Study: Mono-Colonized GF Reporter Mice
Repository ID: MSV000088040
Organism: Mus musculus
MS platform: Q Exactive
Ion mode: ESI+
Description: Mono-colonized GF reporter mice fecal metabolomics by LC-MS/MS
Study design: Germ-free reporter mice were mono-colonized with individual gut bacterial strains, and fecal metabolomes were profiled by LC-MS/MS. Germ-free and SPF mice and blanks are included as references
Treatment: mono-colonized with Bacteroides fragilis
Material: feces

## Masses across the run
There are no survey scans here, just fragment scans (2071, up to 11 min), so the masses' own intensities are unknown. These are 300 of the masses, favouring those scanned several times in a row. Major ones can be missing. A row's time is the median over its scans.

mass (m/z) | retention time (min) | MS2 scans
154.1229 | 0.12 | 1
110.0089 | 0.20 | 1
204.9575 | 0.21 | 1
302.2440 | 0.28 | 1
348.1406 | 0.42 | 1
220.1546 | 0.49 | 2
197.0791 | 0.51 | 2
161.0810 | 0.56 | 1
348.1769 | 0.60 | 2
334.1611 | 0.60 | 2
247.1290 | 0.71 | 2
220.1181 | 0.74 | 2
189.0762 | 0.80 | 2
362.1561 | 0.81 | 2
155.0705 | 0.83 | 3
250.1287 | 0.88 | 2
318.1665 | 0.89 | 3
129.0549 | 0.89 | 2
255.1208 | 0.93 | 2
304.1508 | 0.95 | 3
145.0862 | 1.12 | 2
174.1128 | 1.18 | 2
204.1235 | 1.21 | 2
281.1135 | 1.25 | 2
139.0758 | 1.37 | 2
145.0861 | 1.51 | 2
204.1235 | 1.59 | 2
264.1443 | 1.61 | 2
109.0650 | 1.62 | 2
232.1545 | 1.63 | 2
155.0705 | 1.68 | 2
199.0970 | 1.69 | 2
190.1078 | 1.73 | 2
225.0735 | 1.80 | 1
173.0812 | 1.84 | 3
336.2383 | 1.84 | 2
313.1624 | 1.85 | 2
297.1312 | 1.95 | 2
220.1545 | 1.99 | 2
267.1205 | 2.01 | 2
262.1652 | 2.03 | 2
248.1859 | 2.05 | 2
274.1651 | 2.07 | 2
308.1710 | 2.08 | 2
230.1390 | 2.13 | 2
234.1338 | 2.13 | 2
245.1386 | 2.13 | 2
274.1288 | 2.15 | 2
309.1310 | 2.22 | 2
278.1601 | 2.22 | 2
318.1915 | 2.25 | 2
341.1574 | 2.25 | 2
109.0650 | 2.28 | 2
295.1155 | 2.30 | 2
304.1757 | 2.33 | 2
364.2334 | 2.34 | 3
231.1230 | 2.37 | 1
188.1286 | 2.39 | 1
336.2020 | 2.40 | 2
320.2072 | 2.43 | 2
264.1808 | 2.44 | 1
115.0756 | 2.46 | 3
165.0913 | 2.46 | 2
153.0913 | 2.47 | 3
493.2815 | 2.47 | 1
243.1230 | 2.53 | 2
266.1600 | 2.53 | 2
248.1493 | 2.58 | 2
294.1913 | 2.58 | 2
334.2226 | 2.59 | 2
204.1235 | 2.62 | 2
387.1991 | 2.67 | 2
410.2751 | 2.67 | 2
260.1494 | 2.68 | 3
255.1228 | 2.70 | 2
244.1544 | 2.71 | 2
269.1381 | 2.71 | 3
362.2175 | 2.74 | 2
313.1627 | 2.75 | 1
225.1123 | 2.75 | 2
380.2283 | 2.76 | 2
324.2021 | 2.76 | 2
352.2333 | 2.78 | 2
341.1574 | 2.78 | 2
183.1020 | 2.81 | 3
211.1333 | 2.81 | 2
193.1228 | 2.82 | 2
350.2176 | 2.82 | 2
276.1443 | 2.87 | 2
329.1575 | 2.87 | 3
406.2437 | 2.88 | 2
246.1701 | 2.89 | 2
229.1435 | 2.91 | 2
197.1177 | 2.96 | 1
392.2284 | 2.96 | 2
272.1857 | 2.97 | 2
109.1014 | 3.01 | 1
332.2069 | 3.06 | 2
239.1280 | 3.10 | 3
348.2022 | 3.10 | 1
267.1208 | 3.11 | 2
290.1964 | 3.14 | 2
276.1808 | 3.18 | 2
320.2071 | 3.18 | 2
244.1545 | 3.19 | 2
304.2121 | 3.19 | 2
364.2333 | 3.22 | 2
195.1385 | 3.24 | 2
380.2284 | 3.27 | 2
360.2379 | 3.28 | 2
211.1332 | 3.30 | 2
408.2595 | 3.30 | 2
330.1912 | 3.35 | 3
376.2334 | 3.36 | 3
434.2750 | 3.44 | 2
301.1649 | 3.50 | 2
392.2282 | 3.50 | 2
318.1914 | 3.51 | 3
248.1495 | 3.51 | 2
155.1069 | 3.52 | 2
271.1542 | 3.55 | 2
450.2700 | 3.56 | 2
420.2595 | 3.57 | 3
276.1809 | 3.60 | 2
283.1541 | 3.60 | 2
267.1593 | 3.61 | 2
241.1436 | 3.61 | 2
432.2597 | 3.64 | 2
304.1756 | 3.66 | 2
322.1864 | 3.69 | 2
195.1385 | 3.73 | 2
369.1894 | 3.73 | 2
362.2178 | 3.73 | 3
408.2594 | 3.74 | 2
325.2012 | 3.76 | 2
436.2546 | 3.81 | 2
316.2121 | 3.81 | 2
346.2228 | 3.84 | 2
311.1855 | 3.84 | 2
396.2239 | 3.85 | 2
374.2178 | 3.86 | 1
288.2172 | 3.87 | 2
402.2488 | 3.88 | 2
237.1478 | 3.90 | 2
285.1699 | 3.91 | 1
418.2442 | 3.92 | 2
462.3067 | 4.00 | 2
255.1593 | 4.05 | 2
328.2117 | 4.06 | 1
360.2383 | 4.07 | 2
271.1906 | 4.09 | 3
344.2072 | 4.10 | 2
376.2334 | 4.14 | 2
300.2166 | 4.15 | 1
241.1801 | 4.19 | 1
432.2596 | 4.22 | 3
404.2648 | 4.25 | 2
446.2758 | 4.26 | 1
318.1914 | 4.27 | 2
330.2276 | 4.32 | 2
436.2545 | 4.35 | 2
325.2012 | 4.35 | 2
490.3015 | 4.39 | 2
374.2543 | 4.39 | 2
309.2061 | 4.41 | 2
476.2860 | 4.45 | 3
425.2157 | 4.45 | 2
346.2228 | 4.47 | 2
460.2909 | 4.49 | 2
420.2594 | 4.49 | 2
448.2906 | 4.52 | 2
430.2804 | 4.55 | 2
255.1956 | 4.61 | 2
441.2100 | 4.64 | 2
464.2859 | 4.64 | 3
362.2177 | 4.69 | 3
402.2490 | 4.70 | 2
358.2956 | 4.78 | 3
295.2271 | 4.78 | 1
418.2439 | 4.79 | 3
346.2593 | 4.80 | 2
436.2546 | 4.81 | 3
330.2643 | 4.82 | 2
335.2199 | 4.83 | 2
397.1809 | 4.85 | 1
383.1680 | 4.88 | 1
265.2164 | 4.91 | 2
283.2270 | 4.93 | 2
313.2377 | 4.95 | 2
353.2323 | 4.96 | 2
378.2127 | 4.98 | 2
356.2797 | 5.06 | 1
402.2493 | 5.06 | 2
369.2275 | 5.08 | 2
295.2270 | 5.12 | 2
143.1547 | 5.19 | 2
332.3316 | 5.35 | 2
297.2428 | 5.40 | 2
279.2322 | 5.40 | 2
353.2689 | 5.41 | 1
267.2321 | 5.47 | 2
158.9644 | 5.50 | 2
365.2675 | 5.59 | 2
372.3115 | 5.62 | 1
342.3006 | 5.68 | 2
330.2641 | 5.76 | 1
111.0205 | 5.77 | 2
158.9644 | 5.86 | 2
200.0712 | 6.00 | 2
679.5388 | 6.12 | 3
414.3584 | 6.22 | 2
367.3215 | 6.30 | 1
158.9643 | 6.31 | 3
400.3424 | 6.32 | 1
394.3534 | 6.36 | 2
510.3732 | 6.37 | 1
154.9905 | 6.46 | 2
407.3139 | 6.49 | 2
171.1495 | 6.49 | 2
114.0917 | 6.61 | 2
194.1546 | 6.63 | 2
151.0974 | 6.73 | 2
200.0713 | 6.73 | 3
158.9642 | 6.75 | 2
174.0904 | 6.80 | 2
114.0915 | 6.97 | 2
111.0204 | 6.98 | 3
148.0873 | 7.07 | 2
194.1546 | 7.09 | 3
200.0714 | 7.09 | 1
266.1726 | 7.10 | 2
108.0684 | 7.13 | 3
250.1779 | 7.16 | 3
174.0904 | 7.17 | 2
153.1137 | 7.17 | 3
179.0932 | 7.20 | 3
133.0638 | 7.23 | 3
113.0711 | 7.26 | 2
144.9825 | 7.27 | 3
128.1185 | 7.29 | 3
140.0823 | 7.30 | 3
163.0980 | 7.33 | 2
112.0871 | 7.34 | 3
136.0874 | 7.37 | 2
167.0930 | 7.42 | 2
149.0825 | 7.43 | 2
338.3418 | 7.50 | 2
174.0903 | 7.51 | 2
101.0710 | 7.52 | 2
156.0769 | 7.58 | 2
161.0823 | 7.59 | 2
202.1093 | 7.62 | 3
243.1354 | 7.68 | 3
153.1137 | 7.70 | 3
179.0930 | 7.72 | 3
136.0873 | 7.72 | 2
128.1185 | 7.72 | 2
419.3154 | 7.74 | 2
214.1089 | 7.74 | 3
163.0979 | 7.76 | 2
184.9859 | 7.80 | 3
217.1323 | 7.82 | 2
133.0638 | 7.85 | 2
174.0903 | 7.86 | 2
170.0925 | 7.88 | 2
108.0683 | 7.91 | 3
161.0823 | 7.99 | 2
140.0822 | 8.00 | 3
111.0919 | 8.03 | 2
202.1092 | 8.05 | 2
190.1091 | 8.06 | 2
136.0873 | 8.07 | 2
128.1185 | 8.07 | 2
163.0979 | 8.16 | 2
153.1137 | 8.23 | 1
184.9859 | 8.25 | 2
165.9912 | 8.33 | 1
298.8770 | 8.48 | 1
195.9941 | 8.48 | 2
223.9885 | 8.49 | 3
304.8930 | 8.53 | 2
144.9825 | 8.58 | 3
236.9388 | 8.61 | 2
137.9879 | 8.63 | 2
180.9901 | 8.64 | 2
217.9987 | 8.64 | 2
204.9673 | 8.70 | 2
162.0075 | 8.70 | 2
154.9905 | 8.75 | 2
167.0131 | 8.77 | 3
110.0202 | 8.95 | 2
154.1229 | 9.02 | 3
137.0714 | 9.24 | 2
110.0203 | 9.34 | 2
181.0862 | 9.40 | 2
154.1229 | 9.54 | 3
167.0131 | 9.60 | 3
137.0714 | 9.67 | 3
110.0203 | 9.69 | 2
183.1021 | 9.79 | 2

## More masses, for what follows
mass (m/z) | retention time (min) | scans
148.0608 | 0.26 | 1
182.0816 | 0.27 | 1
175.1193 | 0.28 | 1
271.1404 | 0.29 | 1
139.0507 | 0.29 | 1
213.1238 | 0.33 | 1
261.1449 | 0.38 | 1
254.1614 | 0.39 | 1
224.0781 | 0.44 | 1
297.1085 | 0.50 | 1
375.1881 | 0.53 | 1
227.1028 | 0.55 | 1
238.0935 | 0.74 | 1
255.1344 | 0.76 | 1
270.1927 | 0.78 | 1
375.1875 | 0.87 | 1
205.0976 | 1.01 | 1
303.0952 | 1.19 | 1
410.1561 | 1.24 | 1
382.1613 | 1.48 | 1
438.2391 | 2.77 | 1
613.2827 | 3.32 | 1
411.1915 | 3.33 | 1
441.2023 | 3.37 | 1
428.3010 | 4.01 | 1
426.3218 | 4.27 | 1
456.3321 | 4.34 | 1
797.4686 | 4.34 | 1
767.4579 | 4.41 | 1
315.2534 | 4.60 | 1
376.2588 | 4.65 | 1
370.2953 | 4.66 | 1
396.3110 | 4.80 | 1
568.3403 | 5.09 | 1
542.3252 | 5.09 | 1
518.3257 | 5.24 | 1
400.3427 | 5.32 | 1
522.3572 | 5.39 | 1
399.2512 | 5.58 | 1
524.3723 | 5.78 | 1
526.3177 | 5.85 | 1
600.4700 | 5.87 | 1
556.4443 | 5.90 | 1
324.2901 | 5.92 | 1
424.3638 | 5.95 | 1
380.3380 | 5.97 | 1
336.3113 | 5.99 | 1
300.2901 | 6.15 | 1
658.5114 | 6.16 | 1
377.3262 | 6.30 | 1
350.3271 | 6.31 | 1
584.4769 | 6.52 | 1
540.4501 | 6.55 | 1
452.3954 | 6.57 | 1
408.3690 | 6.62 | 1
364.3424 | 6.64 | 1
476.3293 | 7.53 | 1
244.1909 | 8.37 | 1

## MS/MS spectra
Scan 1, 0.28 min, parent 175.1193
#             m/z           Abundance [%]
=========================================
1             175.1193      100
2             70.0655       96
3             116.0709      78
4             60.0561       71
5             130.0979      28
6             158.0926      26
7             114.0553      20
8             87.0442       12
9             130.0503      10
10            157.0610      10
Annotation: C6H14N4O2, [M+H]+: Arginine or an isomer (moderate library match). N=C(N)NCCCC(N)C(=O)O. (Carboxylic acids and derivatives).
Assigned peaks:
  70.0655 C4H8N+
  116.0709 C5H10NO2+
  130.0979 C5H12N3O+
  158.0926 C6H12N3O2+
  175.1193 C6H15N4O2+ precursor

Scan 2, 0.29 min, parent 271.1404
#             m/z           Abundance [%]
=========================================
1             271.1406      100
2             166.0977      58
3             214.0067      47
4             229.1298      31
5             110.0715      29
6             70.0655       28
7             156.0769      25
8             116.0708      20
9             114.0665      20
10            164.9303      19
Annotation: [M+H]+ of C11H18N4O4; best candidate, uncertain: CC(=O)NC(CCCNc1nc(O)c(C)[nH]1)C(=O)O. Likely class: Carboxylic acids and derivatives.
Ranked candidates for C11H18N4O4 [M+H]+:
  CC(=O)NC(CCCNc1nc(O)c(C)[nH]1)C(=O)O 56%
  not listed 44%
Assigned peaks:
  70.0655 C4H8N+
  110.0715 C5H8N3+
  114.0665 C4H8N3O+
  116.0708 C5H10NO2+
  156.0769 C6H10N3O2+
  166.0977 C8H12N3O+
  229.1298 C9H17N4O3+
  271.1406 C11H19N4O4+ precursor

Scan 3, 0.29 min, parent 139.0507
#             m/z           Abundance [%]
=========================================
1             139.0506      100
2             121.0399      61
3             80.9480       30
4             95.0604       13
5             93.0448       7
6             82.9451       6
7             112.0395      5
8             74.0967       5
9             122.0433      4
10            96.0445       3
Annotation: [M+H]+ of C6H6N2O2, probably Urocanic acid, O=C(O)C=Cc1cnc[nH]1.
Ranked candidates for C6H6N2O2 [M+H]+:
  Urocanic acid, O=C(O)C=Cc1cnc[nH]1 83%
  not listed 17%
Assigned peaks:
  93.0448 C5H5N2+
  95.0604 C5H7N2+
  96.0445 C5H6NO+
  112.0395 C5H6NO2+
  121.0399 C6H5N2O+
  139.0506 C6H7N2O2+ precursor

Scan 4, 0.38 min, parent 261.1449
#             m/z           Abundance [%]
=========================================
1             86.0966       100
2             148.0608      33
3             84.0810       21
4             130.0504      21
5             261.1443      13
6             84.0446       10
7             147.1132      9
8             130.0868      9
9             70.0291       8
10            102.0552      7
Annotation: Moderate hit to Leu-Glu, CC(C)CC(N)C(=O)NC(CCC(=O)O)C(=O)O; C11H20N2O5 as [M+H]+. The formula is firmer than the structure. Class: Organic acids and derivatives / Carboxylic acids and derivatives.
Assigned peaks:
  84.0446 C4H6NO+
  84.0810 C5H10N+
  86.0966 C5H12N+
  102.0552 C4H8NO2+
  130.0504 C5H8NO3+
  130.0868 C6H12NO2+
  147.1132 C6H15N2O2+
  148.0608 C5H10NO4+
  261.1443 C11H21N2O5+ precursor

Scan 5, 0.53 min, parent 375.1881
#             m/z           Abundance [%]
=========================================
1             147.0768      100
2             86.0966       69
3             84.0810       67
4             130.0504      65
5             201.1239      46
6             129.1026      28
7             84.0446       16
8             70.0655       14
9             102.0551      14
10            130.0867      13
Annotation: Tentatively Leu-Asp-Gln, CC(C)CC(N)C(=O)NC(CC(=O)O)C(=O)NC(CCC(N)=O)C(=O)O or a related isomer (C15H26N4O7, [M+H]+).
Assigned peaks:
  70.0655 C4H8N+
  84.0446 C4H6NO+
  84.0810 C5H10N+
  86.0966 C5H12N+
  102.0551 C4H8NO2+
  129.1026 C6H13N2O+
  130.0504 C5H8NO3+
  130.0867 C6H12NO2+
  147.0768 C5H11N2O3+
  201.1239 C9H17N2O3+

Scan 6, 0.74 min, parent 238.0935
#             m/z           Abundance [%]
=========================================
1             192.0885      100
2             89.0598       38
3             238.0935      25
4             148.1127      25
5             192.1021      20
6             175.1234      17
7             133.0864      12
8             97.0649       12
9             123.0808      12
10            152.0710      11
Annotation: Tentatively Sepiapterin, CC(O)C(=O)C1=Nc2c([nH]c(N)nc2=O)NC1 or a related isomer (C9H11N5O3, [M+H]+).
Ranked candidates for C9H11N5O3 [M+H]+:
  Sepiapterin, CC(O)C(=O)C1=Nc2c([nH]c(N)nc2=O)NC1 50%
  not listed 50%
Assigned peaks:
  89.0598 C4H9O2+
  97.0649 C6H9O+
  192.0885 C8H10N5O+
  238.0935 C9H12N5O3+ precursor

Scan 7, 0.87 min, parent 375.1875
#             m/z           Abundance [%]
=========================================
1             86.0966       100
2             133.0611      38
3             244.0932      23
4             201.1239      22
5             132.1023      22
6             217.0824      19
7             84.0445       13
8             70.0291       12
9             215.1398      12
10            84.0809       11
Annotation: Tentatively Leu-Glu-Asn, CC(C)CC(N)C(=O)NC(CCC(=O)O)C(=O)NC(CC(N)=O)C(=O)O or a related isomer (C15H26N4O7, [M+H]+). Likely class: Polypeptides.
Ranked candidates for C15H26N4O7 [M+H]+:
  Leu-Glu-Asn, CC(C)CC(N)C(=O)NC(CCC(=O)O)C(=O)NC(CC(N)=O)C(=O)O 5%
  Leu-Asp-Gln, CC(C)CC(N)C(=O)NC(CC(=O)O)C(=O)NC(CCC(N)=O)C(=O)O 3%
  Ile-Glu-Asn, CCC(C)C(N)C(=O)NC(CCC(=O)O)C(=O)NC(CC(N)=O)C(=O)O 3%
  not listed 89%
Assigned peaks:
  70.0291 C3H4NO+
  84.0445 C4H6NO+
  84.0809 C5H10N+
  86.0966 C5H12N+
  132.1023 C6H14NO2+
  133.0611 C4H9N2O3+
  201.1239 C9H17N2O3+
  215.1398 C10H19N2O3+
  217.0824 C8H13N2O5+
  244.0932 C9H14N3O5+

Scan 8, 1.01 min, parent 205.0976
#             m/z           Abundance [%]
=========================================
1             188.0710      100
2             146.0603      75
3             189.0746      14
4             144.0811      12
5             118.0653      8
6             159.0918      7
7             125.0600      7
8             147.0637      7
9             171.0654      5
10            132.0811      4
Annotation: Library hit: Tryptophan; C11H12N2O2; [M+H]+; NC(Cc1c[nH]c2ccccc12)C(=O)O. Could also be O=C(O)CNCc1c[nH]c2ccccc12. Class: Organoheterocyclic compounds / Indoles and derivatives.
Assigned peaks:
  118.0653 C8H8N+
  132.0811 C9H10N+
  144.0811 C10H10N+
  146.0603 C9H8NO+
  159.0918 C10H11N2+
  188.0710 C11H10NO2+

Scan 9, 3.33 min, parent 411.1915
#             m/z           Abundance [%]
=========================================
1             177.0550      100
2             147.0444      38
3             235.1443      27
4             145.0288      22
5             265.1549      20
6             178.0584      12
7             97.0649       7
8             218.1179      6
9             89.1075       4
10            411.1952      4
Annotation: [M+H]+ of C23H26N2O5, probably COc1cc(C=CC(=O)NCCCCNC(=O)C=Cc2ccc(O)cc2)ccc1O. Likely class: Cinnamic acids and derivatives.
Ranked candidates for C23H26N2O5 [M+H]+:
  COc1cc(C=CC(=O)NCCCCNC(=O)C=Cc2ccc(O)cc2)ccc1O 70%
  Coumaroyl feruloylputrescine, COc1cc(C=CC(=O)N(CCCCN)C(=O)C=Cc2ccc(O)cc2)ccc1O 4%
  not listed 26%
Assigned peaks:
  89.1075 C4H13N2+
  97.0649 C6H9O+
  145.0288 C9H5O2+
  147.0444 C9H7O2+ coumaroyl acylium
  177.0550 C10H9O3+ feruloyl acylium
  218.1179 C13H16NO2+ (piece *CCCCNC(=O)C=Cc1ccc(O)cc1)
  235.1443 C13H19N2O2+ (piece *NCCCCNC(=O)C=Cc1ccc(O)cc1)
  265.1549 C14H21N2O3+
  411.1952 C23H27N2O5+ precursor

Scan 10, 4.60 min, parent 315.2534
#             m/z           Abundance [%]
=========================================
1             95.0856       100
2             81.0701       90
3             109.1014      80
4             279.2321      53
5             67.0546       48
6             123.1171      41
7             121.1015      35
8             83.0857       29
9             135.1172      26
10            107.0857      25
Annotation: A weak lead: FA 18:1;O2, C18H34O4, [M+H]+.
Assigned peaks:
  67.0546 C5H7+
  81.0701 C6H9+
  83.0857 C6H11+
  95.0856 C7H11+
  107.0857 C8H11+
  109.1014 C8H13+
  123.1171 C9H15+
  135.1172 C10H15+
  279.2321 C18H31O2+

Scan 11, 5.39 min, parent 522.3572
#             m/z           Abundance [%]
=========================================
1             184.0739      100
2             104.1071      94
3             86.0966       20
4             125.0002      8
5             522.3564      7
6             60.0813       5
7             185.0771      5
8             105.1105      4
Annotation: lysophosphatidylcholine; LPC 18:1; C26H52NO7P; [M+H]+. The chain is known only by its carbons and double bonds.
Assigned peaks:
  60.0813 C3H10N+
  86.0966 C5H12N+
  104.1071 C5H14NO+
  125.0002 C2H6O4P+
  184.0739 C5H15NO4P+
  522.3564 C26H53NO7P+ precursor

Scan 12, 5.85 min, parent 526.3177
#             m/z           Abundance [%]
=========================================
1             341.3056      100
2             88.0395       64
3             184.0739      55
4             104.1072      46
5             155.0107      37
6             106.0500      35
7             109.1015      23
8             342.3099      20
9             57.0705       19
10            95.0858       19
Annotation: A weak lead: LPS 18:0, C24H48NO9P, [M+H]+.
Assigned peaks:
  57.0705 C4H9+
  88.0395 C3H6NO2+
  95.0858 C7H11+
  104.1072 C5H14NO+
  106.0500 C3H8NO3+
  109.1015 C8H13+
  155.0107 C3H8O5P+
  184.0739 C5H15NO4P+
  341.3056 C21H41O3+

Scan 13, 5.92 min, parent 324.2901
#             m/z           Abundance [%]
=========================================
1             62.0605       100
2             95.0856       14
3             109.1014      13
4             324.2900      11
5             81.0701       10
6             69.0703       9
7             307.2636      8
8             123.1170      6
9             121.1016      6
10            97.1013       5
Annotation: Lipid NAE 18:2 (C20H37NO2, [M+H]+); chains and positions are not fixed.
Assigned peaks:
  62.0605 C2H8NO+
  69.0703 C5H9+
  81.0701 C6H9+
  95.0856 C7H11+
  97.1013 C7H13+
  109.1014 C8H13+
  123.1170 C9H15+
  307.2636 C20H35O2+
  324.2900 C20H38NO2+ precursor

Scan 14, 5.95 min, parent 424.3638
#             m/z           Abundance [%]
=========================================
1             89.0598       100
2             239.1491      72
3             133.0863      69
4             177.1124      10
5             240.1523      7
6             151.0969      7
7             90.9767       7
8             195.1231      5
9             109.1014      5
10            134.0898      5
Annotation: Likely Laureth-5, CCCCCCCCCCCCOCCOCCOCCOCCOCCO or a close isomer (C22H46O6, [M+NH4]+). Likely class: Organooxygen compounds.
Ranked candidates for C22H46O6 [M+NH4]+:
  Laureth-5, CCCCCCCCCCCCOCCOCCOCCOCCOCCO 49%
  CCCCCCCCCCC(C)OCCOCCOCCOCCOCCO 17%
  CCCCCCCCCC(CC)OCCOCCOCCOCCOCCO 9%
  CCCCCCCC(CCCC)OCCOCCOCCOCCOCCO 4%
  not listed 21%
Assigned peaks:
  109.1014 C8H13+
  151.0969 C6H15O4+
  195.1231 C8H19O5+
  239.1491 C10H23O6+

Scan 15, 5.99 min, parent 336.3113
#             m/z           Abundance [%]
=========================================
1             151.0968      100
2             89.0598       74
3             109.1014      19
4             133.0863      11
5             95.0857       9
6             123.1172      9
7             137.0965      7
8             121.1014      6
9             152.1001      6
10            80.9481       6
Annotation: Tentatively Triethylene Glycol Monododecyl Ether, CCCCCCCCCCCCOCCOCCOCCO or a related isomer (C18H38O4, [M+NH4]+). Likely class: Organooxygen compounds.
Assigned peaks:
  95.0857 C7H11+
  109.1014 C8H13+
  123.1172 C9H15+
  151.0968 C6H15O4+

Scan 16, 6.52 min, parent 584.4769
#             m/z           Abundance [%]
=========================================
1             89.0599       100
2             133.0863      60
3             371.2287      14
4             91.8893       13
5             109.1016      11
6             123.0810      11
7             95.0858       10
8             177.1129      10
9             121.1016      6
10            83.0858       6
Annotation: Tentatively CCCCCCCCCCCCCCOCCOCCOCCOCCOCCOCCOCCOCCO or a related isomer (C30H62O9, [M+NH4]+). Likely class: Organooxygen compounds.
Assigned peaks:
  83.0858 C6H11+
  89.0599 C4H9O2+
  95.0858 C7H11+
  109.1016 C8H13+
  133.0863 C6H13O3+
  177.1129 C8H17O4+
  371.2287 C16H35O9+

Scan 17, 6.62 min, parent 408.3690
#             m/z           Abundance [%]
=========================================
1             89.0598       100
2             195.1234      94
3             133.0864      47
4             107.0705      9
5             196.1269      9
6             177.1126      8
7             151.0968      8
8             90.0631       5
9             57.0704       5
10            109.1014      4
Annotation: Tentatively 2-[2-[2-(2-tetradecoxyethoxy)ethoxy]ethoxy]ethanol, CCCCCCCCCCCCCCOCCOCCOCCOCCO or a related isomer (C22H46O5, [M+NH4]+). Likely class: Organooxygen compounds.
Assigned peaks:
  57.0704 C4H9+
  107.0705 C4H11O3+
  109.1014 C8H13+
  151.0968 C6H15O4+
  195.1234 C8H19O5+

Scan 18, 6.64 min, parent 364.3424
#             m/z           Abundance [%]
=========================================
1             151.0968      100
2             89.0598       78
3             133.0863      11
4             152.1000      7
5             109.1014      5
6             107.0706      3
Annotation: Tentatively 2-[2-(2-tetradecoxyethoxy)ethoxy]ethanol, CCCCCCCCCCCCCCOCCOCCOCCO or a related isomer (C20H42O4, [M+NH4]+). Likely class: Organooxygen compounds.
Assigned peaks:
  109.1014 C8H13+
  151.0968 C6H15O4+

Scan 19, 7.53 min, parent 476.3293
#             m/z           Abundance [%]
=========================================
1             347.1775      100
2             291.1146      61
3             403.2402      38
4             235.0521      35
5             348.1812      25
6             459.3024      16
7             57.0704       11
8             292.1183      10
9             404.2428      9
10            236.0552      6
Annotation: [M+NH4]+ of C28H43O3P; best candidate, uncertain: bis(2,4-ditert-butylphenyl) hydrogen phosphite, CC(C)(C)c1ccc(OP(O)Oc2ccc(C(C)(C)C)cc2C(C)(C)C)c(C(C)(C)C)c1. Likely class: Benzene and substituted derivatives.
Ranked candidates for C28H43O3P [M+NH4]+:
  bis(2,4-ditert-butylphenyl) hydrogen phosphite, CC(C)(C)c1ccc(OP(O)Oc2ccc(C(C)(C)C)cc2C(C)(C)C)c(C(C)(C)C)c1 58%
  not listed 42%
Assigned peaks:
  57.0704 C4H9+
  235.0521 C12H12O3P+
  291.1146 C16H20O3P+
  347.1775 C20H28O3P+
  403.2402 C24H36O3P+
  459.3024 C28H44O3P+

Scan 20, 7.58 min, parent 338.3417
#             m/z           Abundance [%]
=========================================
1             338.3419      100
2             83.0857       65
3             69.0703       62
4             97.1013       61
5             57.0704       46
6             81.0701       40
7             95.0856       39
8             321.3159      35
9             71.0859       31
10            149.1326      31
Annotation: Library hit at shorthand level: FA 22:1 amide | C22H43NO | [M+H]+. Compound class: fatty acid amide.
Assigned peaks:
  57.0704 C4H9+
  69.0703 C5H9+
  71.0859 C5H11+
  81.0701 C6H9+
  83.0857 C6H11+
  95.0856 C7H11+
  97.1013 C7H13+
  149.1326 C11H17+
  321.3159 C22H41O+
  338.3419 C22H44NO+ precursor

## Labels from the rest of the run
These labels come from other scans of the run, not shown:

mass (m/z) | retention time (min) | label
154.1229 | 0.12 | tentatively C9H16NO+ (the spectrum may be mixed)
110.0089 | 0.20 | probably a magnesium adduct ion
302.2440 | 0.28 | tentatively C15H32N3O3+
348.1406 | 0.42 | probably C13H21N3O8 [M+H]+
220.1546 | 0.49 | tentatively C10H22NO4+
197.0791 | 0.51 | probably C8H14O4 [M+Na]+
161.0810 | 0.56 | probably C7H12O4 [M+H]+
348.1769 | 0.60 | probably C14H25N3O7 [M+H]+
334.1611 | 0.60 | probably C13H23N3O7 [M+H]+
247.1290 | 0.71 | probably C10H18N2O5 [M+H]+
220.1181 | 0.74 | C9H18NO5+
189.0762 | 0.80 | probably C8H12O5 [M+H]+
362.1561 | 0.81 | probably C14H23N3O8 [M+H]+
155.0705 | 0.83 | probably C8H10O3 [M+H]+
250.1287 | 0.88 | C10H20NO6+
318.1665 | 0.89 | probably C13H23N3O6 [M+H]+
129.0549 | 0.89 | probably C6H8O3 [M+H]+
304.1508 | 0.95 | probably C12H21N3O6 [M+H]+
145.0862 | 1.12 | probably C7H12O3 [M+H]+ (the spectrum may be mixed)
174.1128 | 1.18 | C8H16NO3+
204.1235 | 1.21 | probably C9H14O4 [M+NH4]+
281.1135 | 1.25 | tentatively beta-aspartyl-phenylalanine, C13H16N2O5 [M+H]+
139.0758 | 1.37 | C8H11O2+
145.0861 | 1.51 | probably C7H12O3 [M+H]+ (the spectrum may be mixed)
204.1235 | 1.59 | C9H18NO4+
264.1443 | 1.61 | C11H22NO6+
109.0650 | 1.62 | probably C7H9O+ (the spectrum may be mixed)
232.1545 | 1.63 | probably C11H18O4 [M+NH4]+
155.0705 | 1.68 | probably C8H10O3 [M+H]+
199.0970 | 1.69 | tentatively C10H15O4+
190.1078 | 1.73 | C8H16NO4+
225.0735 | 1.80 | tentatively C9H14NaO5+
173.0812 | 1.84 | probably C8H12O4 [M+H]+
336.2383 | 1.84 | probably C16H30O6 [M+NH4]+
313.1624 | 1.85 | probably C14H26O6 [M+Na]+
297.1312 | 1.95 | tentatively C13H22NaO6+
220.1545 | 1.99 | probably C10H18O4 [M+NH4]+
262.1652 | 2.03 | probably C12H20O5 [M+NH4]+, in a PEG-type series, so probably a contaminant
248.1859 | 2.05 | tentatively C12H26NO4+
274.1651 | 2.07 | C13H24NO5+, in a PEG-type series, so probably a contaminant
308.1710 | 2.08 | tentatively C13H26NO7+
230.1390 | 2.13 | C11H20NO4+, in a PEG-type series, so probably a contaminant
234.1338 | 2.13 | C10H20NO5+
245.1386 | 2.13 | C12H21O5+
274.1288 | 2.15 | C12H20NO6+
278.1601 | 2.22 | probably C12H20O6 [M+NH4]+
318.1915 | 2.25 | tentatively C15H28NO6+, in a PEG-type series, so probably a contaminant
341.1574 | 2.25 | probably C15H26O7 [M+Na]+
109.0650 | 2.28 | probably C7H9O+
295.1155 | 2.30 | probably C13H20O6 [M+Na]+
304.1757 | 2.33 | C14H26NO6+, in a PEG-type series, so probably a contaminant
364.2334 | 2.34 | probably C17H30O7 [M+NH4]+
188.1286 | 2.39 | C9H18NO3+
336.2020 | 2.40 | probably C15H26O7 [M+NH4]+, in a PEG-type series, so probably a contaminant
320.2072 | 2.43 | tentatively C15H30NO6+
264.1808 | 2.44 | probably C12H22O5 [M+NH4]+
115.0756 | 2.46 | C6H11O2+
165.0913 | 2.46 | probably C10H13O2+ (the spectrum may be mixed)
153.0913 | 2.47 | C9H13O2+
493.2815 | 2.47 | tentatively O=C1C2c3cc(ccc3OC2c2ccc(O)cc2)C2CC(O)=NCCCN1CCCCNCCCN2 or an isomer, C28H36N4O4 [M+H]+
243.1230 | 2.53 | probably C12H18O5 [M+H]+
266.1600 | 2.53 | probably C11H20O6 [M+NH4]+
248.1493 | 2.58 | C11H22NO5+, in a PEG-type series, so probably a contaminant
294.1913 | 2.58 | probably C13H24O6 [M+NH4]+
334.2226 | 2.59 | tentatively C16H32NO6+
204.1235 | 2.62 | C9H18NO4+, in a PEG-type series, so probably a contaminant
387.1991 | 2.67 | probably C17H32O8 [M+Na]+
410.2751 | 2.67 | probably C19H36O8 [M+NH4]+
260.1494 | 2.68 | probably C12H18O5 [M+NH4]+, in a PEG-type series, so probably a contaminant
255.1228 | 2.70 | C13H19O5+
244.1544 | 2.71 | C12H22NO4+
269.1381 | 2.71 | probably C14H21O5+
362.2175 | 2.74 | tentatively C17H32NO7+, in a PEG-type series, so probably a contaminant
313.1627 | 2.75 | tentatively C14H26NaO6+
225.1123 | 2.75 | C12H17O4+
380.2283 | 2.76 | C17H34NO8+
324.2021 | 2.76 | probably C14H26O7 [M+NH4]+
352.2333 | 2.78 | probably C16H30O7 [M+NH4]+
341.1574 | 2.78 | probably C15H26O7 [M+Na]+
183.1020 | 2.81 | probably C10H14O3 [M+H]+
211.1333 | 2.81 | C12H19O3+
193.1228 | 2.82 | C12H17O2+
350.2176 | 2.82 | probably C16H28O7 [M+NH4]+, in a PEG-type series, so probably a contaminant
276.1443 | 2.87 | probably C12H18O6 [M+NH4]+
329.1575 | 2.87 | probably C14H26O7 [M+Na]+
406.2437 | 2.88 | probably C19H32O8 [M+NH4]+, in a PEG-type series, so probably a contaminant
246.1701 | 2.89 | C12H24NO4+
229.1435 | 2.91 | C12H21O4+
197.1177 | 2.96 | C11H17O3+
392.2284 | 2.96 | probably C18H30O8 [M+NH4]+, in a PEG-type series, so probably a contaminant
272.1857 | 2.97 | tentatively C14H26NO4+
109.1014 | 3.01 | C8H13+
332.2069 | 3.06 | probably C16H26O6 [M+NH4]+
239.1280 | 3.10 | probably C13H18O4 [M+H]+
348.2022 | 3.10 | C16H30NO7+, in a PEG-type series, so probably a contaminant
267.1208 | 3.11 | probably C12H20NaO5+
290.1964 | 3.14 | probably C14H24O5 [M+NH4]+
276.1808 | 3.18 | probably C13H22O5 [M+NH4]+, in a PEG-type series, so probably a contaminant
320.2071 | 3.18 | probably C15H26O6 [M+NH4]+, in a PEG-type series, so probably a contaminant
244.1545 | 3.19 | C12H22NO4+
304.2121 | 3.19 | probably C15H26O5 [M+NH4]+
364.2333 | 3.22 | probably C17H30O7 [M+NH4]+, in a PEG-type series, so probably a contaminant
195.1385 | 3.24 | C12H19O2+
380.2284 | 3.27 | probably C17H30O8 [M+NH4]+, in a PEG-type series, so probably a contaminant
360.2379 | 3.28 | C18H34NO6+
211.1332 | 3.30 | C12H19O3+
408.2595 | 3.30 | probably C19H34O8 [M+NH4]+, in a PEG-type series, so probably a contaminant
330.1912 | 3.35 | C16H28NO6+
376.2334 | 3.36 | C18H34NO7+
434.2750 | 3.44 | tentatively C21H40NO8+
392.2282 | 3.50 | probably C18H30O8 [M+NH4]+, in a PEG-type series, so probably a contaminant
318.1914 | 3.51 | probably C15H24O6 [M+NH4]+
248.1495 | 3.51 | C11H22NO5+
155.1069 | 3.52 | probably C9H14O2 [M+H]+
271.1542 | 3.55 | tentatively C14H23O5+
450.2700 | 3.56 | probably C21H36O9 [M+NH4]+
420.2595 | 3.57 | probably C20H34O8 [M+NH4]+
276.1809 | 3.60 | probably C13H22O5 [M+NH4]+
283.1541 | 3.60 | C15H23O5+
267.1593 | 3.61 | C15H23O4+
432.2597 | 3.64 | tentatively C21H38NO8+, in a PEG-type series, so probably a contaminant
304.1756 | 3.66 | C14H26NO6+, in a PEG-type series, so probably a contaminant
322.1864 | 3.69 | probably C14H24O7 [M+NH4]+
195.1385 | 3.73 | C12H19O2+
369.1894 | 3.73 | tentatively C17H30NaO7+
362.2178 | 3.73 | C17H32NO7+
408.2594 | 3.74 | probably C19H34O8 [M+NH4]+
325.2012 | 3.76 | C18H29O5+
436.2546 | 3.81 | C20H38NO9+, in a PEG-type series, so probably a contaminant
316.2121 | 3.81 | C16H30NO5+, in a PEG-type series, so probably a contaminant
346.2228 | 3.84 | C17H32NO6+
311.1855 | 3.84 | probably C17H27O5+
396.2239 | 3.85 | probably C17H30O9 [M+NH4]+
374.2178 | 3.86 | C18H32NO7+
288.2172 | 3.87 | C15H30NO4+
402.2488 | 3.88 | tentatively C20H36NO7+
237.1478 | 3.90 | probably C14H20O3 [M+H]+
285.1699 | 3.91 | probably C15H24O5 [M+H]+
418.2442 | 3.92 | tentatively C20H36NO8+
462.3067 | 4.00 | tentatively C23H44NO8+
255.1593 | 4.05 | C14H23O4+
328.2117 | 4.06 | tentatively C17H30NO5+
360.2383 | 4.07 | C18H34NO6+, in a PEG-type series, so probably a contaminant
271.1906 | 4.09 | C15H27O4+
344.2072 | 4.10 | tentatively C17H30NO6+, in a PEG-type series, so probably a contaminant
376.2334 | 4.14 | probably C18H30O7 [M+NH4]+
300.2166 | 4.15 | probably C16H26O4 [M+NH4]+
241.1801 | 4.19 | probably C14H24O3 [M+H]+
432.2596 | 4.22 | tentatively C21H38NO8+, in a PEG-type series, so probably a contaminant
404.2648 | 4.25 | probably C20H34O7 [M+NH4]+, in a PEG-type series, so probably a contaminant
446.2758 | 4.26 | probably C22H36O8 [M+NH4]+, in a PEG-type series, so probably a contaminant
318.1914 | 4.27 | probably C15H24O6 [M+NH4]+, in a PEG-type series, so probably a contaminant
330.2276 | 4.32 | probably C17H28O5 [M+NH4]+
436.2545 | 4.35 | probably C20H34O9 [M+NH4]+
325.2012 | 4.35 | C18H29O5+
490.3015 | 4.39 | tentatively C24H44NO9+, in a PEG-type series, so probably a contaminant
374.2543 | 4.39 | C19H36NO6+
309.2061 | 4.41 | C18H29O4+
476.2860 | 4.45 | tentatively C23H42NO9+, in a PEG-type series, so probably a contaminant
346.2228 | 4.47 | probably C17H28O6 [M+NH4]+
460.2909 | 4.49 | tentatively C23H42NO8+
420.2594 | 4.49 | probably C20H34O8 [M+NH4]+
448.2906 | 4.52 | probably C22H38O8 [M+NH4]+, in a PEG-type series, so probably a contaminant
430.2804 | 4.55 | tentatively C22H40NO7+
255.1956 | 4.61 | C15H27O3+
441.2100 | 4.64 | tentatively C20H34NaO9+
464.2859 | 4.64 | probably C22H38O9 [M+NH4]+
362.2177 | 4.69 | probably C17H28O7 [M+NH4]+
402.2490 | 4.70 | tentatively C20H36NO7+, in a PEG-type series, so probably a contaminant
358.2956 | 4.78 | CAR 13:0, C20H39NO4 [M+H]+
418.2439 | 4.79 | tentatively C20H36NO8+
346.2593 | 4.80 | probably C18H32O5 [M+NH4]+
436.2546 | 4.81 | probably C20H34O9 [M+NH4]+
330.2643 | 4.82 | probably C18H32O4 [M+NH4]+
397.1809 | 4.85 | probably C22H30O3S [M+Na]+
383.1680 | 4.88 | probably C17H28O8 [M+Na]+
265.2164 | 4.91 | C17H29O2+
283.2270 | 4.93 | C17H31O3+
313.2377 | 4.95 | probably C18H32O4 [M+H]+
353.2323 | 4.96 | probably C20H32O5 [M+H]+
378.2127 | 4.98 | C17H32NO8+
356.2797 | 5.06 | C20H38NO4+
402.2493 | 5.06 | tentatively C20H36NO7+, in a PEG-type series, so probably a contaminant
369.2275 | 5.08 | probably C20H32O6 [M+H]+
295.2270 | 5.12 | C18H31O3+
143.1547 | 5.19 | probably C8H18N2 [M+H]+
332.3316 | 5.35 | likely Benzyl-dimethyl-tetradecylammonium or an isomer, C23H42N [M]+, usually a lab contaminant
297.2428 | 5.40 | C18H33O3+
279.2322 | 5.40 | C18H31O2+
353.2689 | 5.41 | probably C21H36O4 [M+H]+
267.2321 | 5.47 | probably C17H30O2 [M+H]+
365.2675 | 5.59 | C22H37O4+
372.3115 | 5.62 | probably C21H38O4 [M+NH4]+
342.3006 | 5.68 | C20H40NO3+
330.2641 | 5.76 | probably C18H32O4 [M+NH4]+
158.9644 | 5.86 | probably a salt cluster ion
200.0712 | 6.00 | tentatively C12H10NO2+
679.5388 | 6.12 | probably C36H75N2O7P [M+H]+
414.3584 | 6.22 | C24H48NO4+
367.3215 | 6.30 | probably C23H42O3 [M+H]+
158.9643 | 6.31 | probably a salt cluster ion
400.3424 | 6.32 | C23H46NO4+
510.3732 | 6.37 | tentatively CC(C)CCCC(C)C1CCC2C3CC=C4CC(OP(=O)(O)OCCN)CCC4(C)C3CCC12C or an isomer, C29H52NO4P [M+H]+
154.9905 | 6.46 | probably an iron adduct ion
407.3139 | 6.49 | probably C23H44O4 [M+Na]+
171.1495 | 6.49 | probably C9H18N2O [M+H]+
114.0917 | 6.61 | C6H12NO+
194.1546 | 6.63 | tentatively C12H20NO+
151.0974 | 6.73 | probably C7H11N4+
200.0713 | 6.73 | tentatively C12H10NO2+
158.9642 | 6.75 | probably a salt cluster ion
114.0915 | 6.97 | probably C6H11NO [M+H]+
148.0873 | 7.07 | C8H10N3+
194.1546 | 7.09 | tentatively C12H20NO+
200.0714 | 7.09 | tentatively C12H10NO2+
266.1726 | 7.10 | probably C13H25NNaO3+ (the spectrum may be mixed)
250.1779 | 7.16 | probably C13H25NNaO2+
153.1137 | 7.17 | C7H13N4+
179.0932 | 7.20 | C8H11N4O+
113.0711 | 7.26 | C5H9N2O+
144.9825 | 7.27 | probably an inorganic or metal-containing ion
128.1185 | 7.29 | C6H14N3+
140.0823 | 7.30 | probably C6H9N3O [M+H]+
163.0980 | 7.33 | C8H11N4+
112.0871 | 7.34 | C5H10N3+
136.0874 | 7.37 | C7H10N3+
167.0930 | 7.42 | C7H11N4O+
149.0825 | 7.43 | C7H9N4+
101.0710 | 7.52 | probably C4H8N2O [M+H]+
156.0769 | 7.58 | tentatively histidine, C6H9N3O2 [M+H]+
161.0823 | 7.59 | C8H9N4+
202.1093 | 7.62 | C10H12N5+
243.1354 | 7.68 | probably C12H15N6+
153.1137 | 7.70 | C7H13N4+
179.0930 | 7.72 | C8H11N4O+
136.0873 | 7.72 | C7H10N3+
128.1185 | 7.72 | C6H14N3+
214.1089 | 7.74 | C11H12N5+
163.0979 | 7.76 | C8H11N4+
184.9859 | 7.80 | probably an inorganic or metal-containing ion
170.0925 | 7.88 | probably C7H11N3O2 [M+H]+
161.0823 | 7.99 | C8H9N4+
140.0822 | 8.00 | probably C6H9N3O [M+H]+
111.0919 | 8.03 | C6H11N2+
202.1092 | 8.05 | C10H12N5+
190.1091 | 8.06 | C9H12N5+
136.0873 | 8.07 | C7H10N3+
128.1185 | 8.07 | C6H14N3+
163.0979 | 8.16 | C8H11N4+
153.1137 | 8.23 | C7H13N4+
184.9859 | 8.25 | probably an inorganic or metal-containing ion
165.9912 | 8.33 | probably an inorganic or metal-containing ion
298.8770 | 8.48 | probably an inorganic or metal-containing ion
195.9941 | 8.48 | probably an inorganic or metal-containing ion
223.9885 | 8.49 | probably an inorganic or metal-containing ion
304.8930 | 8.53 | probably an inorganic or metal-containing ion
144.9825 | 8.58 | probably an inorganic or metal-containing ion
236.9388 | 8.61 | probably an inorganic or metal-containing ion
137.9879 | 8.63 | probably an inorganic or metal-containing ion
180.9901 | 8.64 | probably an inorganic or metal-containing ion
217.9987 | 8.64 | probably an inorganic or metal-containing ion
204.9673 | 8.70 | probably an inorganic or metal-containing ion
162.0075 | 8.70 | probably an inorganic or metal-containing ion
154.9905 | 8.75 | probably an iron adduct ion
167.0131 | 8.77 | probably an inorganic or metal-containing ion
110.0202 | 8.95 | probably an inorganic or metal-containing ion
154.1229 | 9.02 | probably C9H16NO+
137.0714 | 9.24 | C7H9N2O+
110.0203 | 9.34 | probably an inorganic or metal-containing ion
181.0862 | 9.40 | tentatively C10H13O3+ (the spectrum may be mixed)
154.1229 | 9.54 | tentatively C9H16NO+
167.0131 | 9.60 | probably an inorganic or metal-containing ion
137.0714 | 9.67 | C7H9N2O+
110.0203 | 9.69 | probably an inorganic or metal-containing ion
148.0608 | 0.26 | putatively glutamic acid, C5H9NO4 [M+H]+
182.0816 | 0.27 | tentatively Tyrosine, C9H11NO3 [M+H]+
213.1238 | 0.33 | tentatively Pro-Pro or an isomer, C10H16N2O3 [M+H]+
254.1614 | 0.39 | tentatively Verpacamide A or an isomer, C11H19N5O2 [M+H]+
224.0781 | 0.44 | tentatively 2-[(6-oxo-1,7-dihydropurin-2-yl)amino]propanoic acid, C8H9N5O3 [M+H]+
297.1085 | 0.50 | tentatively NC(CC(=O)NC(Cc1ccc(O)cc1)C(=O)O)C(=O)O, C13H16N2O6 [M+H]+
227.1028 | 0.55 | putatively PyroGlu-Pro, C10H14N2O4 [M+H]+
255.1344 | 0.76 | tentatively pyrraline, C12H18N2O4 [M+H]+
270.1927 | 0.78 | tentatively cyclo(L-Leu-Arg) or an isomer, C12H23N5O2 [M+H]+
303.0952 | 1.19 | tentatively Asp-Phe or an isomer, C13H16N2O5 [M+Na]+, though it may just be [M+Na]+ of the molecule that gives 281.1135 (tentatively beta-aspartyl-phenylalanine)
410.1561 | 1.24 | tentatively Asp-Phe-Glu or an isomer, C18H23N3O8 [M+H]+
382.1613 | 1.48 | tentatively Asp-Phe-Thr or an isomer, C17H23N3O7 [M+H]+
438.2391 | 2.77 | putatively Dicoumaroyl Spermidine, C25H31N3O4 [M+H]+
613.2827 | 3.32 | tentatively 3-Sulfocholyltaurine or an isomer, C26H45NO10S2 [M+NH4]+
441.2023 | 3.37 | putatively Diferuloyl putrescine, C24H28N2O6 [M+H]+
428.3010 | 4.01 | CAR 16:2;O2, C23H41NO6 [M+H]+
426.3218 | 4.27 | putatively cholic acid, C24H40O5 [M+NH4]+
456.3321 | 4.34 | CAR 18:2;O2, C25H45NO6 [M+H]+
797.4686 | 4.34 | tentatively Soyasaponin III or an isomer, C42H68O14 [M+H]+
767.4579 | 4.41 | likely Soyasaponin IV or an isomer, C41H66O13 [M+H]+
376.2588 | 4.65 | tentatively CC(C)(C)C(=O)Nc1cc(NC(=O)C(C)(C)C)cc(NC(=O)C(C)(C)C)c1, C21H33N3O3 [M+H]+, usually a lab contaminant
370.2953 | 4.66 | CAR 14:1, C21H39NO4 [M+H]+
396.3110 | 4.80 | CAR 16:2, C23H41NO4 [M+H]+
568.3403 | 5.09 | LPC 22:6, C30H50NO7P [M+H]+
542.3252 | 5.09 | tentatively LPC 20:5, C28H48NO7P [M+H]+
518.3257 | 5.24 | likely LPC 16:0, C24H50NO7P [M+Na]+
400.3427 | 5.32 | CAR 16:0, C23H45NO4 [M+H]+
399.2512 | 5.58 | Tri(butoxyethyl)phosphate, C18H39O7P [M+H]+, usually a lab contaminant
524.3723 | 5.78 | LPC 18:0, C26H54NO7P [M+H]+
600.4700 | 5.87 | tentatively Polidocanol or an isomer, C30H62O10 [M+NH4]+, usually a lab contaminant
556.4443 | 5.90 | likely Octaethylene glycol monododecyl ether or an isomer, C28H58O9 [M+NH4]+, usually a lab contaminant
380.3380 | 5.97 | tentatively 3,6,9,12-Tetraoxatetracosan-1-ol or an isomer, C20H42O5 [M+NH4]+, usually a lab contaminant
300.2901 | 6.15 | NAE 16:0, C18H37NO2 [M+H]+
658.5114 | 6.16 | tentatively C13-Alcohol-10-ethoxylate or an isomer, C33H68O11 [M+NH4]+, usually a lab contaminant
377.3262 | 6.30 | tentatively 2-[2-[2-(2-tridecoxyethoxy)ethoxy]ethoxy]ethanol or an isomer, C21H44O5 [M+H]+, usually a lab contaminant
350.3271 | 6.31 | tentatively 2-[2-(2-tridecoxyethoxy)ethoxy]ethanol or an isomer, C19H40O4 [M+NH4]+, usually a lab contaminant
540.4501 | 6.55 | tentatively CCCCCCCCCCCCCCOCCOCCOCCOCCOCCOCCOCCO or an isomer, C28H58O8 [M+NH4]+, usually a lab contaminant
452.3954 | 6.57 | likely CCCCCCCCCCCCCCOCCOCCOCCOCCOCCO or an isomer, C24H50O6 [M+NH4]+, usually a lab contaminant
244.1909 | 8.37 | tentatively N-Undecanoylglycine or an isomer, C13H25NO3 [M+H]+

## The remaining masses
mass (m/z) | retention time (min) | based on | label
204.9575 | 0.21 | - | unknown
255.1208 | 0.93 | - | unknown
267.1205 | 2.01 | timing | probably [M+Na]+ of the molecule that gives 262.1652 (C12H20O5), in a PEG-type series, so probably a contaminant
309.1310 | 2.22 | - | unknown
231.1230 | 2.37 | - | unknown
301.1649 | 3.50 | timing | probably [M+H]+ of the molecule that gives 318.1914 (C15H24O6)
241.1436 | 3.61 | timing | probably [M+H-H2O]+ of the molecule that gives 276.1809 (C13H22O5)
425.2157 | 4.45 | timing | probably [M+Na]+ of the molecule that gives 420.2594 (C20H34O8)
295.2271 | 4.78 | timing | probably [M+H-H2O]+ of the molecule that gives 330.2643 (C18H32O4)
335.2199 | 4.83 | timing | probably [M+Na]+ of the molecule that gives 330.2643 (C18H32O4)
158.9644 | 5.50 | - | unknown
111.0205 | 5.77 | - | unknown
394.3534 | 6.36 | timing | probably [M+NH4]+ of the molecule that gives 377.3262 (C21H44O5), usually a lab contaminant
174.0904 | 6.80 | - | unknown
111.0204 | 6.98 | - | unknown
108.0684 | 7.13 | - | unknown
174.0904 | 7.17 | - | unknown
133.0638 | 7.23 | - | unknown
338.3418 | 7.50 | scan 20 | putatively FA 22:1 amide, C22H43NO [M+H]+, usually a lab contaminant
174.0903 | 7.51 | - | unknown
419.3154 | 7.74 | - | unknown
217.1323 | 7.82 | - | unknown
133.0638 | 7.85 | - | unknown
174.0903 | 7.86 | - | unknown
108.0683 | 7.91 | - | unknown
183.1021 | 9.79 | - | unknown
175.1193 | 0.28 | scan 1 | tentatively Arginine or an isomer, C6H14N4O2 [M+H]+
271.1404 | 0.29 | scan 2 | tentatively CC(=O)NC(CCCNc1nc(O)c(C)[nH]1)C(=O)O, C11H18N4O4 [M+H]+
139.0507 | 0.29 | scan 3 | likely Urocanic acid, C6H6N2O2 [M+H]+
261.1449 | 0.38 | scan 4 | tentatively Leu-Glu or an isomer, C11H20N2O5 [M+H]+
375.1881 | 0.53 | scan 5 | tentatively Leu-Asp-Gln or an isomer, C15H26N4O7 [M+H]+
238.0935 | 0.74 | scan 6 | tentatively Sepiapterin or an isomer, C9H11N5O3 [M+H]+
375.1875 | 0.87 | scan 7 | tentatively Leu-Glu-Asn or an isomer, C15H26N4O7 [M+H]+
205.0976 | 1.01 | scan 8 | putatively Tryptophan or an isomer, C11H12N2O2 [M+H]+
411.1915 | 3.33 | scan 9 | likely COc1cc(C=CC(=O)NCCCCNC(=O)C=Cc2ccc(O)cc2)ccc1O, C23H26N2O5 [M+H]+
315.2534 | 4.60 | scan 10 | tentatively FA 18:1;O2, C18H34O4 [M+H]+
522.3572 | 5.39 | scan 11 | LPC 18:1, C26H52NO7P [M+H]+
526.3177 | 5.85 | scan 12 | tentatively LPS 18:0, C24H48NO9P [M+H]+
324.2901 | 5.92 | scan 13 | NAE 18:2, C20H37NO2 [M+H]+
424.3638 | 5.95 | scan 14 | likely Laureth-5 or an isomer, C22H46O6 [M+NH4]+, usually a lab contaminant
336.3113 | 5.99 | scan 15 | tentatively Triethylene Glycol Monododecyl Ether or an isomer, C18H38O4 [M+NH4]+, usually a lab contaminant
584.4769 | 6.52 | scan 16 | tentatively CCCCCCCCCCCCCCOCCOCCOCCOCCOCCOCCOCCOCCO or an isomer, C30H62O9 [M+NH4]+, usually a lab contaminant
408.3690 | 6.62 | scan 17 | tentatively 2-[2-[2-(2-tetradecoxyethoxy)ethoxy]ethoxy]ethanol or an isomer, C22H46O5 [M+NH4]+, usually a lab contaminant
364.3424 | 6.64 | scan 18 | tentatively 2-[2-(2-tetradecoxyethoxy)ethoxy]ethanol or an isomer, C20H42O4 [M+NH4]+, usually a lab contaminant
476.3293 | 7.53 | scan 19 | tentatively bis(2,4-ditert-butylphenyl) hydrogen phosphite, C28H43O3P [M+NH4]+, usually a lab contaminant

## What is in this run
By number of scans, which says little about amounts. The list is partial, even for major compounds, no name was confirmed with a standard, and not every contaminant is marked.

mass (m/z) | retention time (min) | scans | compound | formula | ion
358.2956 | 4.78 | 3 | CAR 13:0 | C20H39NO4 | [M+H]+
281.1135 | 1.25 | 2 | tentatively beta-aspartyl-phenylalanine | C13H16N2O5 | [M+H]+
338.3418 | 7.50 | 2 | putatively FA 22:1 amide, usually a lab contaminant | C22H43NO | [M+H]+
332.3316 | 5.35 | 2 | likely Benzyl-dimethyl-tetradecylammonium or an isomer, usually a lab contaminant | C23H42N | [M]+
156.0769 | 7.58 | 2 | tentatively histidine | C6H9N3O2 | [M+H]+
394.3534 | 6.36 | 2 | tentatively 2-[2-[2-(2-tridecoxyethoxy)ethoxy]ethoxy]ethanol or an isomer, usually a lab contaminant | C21H44O5 | probably [M+NH4]+
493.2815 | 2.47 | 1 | tentatively O=C1C2c3cc(ccc3OC2c2ccc(O)cc2)C2CC(O)=NCCCN1CCCCNCCCN2 or an isomer | C28H36N4O4 | [M+H]+
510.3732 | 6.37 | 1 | tentatively CC(C)CCCC(C)C1CCC2C3CC=C4CC(OP(=O)(O)OCCN)CCC4(C)C3CCC12C or an isomer | C29H52NO4P | [M+H]+
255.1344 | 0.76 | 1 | tentatively pyrraline | C12H18N2O4 | [M+H]+
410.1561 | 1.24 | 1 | tentatively Asp-Phe-Glu or an isomer | C18H23N3O8 | [M+H]+
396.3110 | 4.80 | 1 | CAR 16:2 | C23H41NO4 | [M+H]+
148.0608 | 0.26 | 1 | putatively glutamic acid | C5H9NO4 | [M+H]+
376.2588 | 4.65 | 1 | tentatively CC(C)(C)C(=O)Nc1cc(NC(=O)C(C)(C)C)cc(NC(=O)C(C)(C)C)c1, usually a lab contaminant | C21H33N3O3 | [M+H]+
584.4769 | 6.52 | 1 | tentatively CCCCCCCCCCCCCCOCCOCCOCCOCCOCCOCCOCCOCCO or an isomer, usually a lab contaminant | C30H62O9 | [M+NH4]+
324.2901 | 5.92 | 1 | NAE 18:2 | C20H37NO2 | [M+H]+
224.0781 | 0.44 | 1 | tentatively 2-[(6-oxo-1,7-dihydropurin-2-yl)amino]propanoic acid | C8H9N5O3 | [M+H]+
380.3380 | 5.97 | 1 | tentatively 3,6,9,12-Tetraoxatetracosan-1-ol or an isomer, usually a lab contaminant | C20H42O5 | [M+NH4]+
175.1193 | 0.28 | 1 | tentatively Arginine or an isomer | C6H14N4O2 | [M+H]+
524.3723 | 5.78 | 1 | LPC 18:0 | C26H54NO7P | [M+H]+
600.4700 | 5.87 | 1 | tentatively Polidocanol or an isomer, usually a lab contaminant | C30H62O10 | [M+NH4]+
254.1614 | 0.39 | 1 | tentatively Verpacamide A or an isomer | C11H19N5O2 | [M+H]+
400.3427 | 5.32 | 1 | CAR 16:0 | C23H45NO4 | [M+H]+
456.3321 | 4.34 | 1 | CAR 18:2;O2 | C25H45NO6 | [M+H]+
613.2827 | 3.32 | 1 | tentatively 3-Sulfocholyltaurine or an isomer | C26H45NO10S2 | [M+NH4]+
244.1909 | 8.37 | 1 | tentatively N-Undecanoylglycine or an isomer | C13H25NO3 | [M+H]+
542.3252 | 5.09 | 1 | tentatively LPC 20:5 | C28H48NO7P | [M+H]+
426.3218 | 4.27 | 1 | putatively cholic acid | C24H40O5 | [M+NH4]+
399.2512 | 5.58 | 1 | Tri(butoxyethyl)phosphate, usually a lab contaminant | C18H39O7P | [M+H]+
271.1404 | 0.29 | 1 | tentatively CC(=O)NC(CCCNc1nc(O)c(C)[nH]1)C(=O)O | C11H18N4O4 | [M+H]+
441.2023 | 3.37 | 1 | putatively Diferuloyl putrescine | C24H28N2O6 | [M+H]+
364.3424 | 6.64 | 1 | tentatively 2-[2-(2-tetradecoxyethoxy)ethoxy]ethanol or an isomer, usually a lab contaminant | C20H42O4 | [M+NH4]+
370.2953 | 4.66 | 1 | CAR 14:1 | C21H39NO4 | [M+H]+
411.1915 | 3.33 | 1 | likely COc1cc(C=CC(=O)NCCCCNC(=O)C=Cc2ccc(O)cc2)ccc1O | C23H26N2O5 | [M+H]+
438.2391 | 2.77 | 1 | putatively Dicoumaroyl Spermidine | C25H31N3O4 | [M+H]+
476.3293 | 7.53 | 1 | tentatively bis(2,4-ditert-butylphenyl) hydrogen phosphite, usually a lab contaminant | C28H43O3P | [M+NH4]+
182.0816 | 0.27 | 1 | tentatively Tyrosine | C9H11NO3 | [M+H]+
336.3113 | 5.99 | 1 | tentatively Triethylene Glycol Monododecyl Ether or an isomer, usually a lab contaminant | C18H38O4 | [M+NH4]+
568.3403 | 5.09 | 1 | LPC 22:6 | C30H50NO7P | [M+H]+
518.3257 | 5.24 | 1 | likely LPC 16:0 | C24H50NO7P | [M+Na]+
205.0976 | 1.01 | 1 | putatively Tryptophan or an isomer | C11H12N2O2 | [M+H]+
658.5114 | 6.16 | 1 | tentatively C13-Alcohol-10-ethoxylate or an isomer, usually a lab contaminant | C33H68O11 | [M+NH4]+
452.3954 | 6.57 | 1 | likely CCCCCCCCCCCCCCOCCOCCOCCOCCOCCO or an isomer, usually a lab contaminant | C24H50O6 | [M+NH4]+
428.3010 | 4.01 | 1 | CAR 16:2;O2 | C23H41NO6 | [M+H]+
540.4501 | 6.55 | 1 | tentatively CCCCCCCCCCCCCCOCCOCCOCCOCCOCCOCCOCCO or an isomer, usually a lab contaminant | C28H58O8 | [M+NH4]+
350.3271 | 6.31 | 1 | tentatively 2-[2-(2-tridecoxyethoxy)ethoxy]ethanol or an isomer, usually a lab contaminant | C19H40O4 | [M+NH4]+
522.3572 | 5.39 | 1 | LPC 18:1 | C26H52NO7P | [M+H]+
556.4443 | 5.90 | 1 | likely Octaethylene glycol monododecyl ether or an isomer, usually a lab contaminant | C28H58O9 | [M+NH4]+
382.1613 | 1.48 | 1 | tentatively Asp-Phe-Thr or an isomer | C17H23N3O7 | [M+H]+
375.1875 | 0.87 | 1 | tentatively Leu-Glu-Asn or an isomer | C15H26N4O7 | [M+H]+
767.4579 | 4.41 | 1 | likely Soyasaponin IV or an isomer | C41H66O13 | [M+H]+
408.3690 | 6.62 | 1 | tentatively 2-[2-[2-(2-tetradecoxyethoxy)ethoxy]ethoxy]ethanol or an isomer, usually a lab contaminant | C22H46O5 | [M+NH4]+
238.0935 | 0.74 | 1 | tentatively Sepiapterin or an isomer | C9H11N5O3 | [M+H]+
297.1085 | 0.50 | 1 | tentatively NC(CC(=O)NC(Cc1ccc(O)cc1)C(=O)O)C(=O)O | C13H16N2O6 | [M+H]+
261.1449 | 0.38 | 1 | tentatively Leu-Glu or an isomer | C11H20N2O5 | [M+H]+
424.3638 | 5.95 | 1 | likely Laureth-5 or an isomer, usually a lab contaminant | C22H46O6 | [M+NH4]+
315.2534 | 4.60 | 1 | tentatively FA 18:1;O2 | C18H34O4 | [M+H]+
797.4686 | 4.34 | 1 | tentatively Soyasaponin III or an isomer | C42H68O14 | [M+H]+
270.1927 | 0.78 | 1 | tentatively cyclo(L-Leu-Arg) or an isomer | C12H23N5O2 | [M+H]+
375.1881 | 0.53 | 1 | tentatively Leu-Asp-Gln or an isomer | C15H26N4O7 | [M+H]+
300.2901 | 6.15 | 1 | NAE 16:0 | C18H37NO2 | [M+H]+
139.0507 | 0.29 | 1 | likely Urocanic acid | C6H6N2O2 | [M+H]+
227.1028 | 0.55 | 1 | putatively PyroGlu-Pro | C10H14N2O4 | [M+H]+
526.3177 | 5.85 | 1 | tentatively LPS 18:0 | C24H48NO9P | [M+H]+
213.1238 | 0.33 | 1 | tentatively Pro-Pro or an isomer | C10H16N2O3 | [M+H]+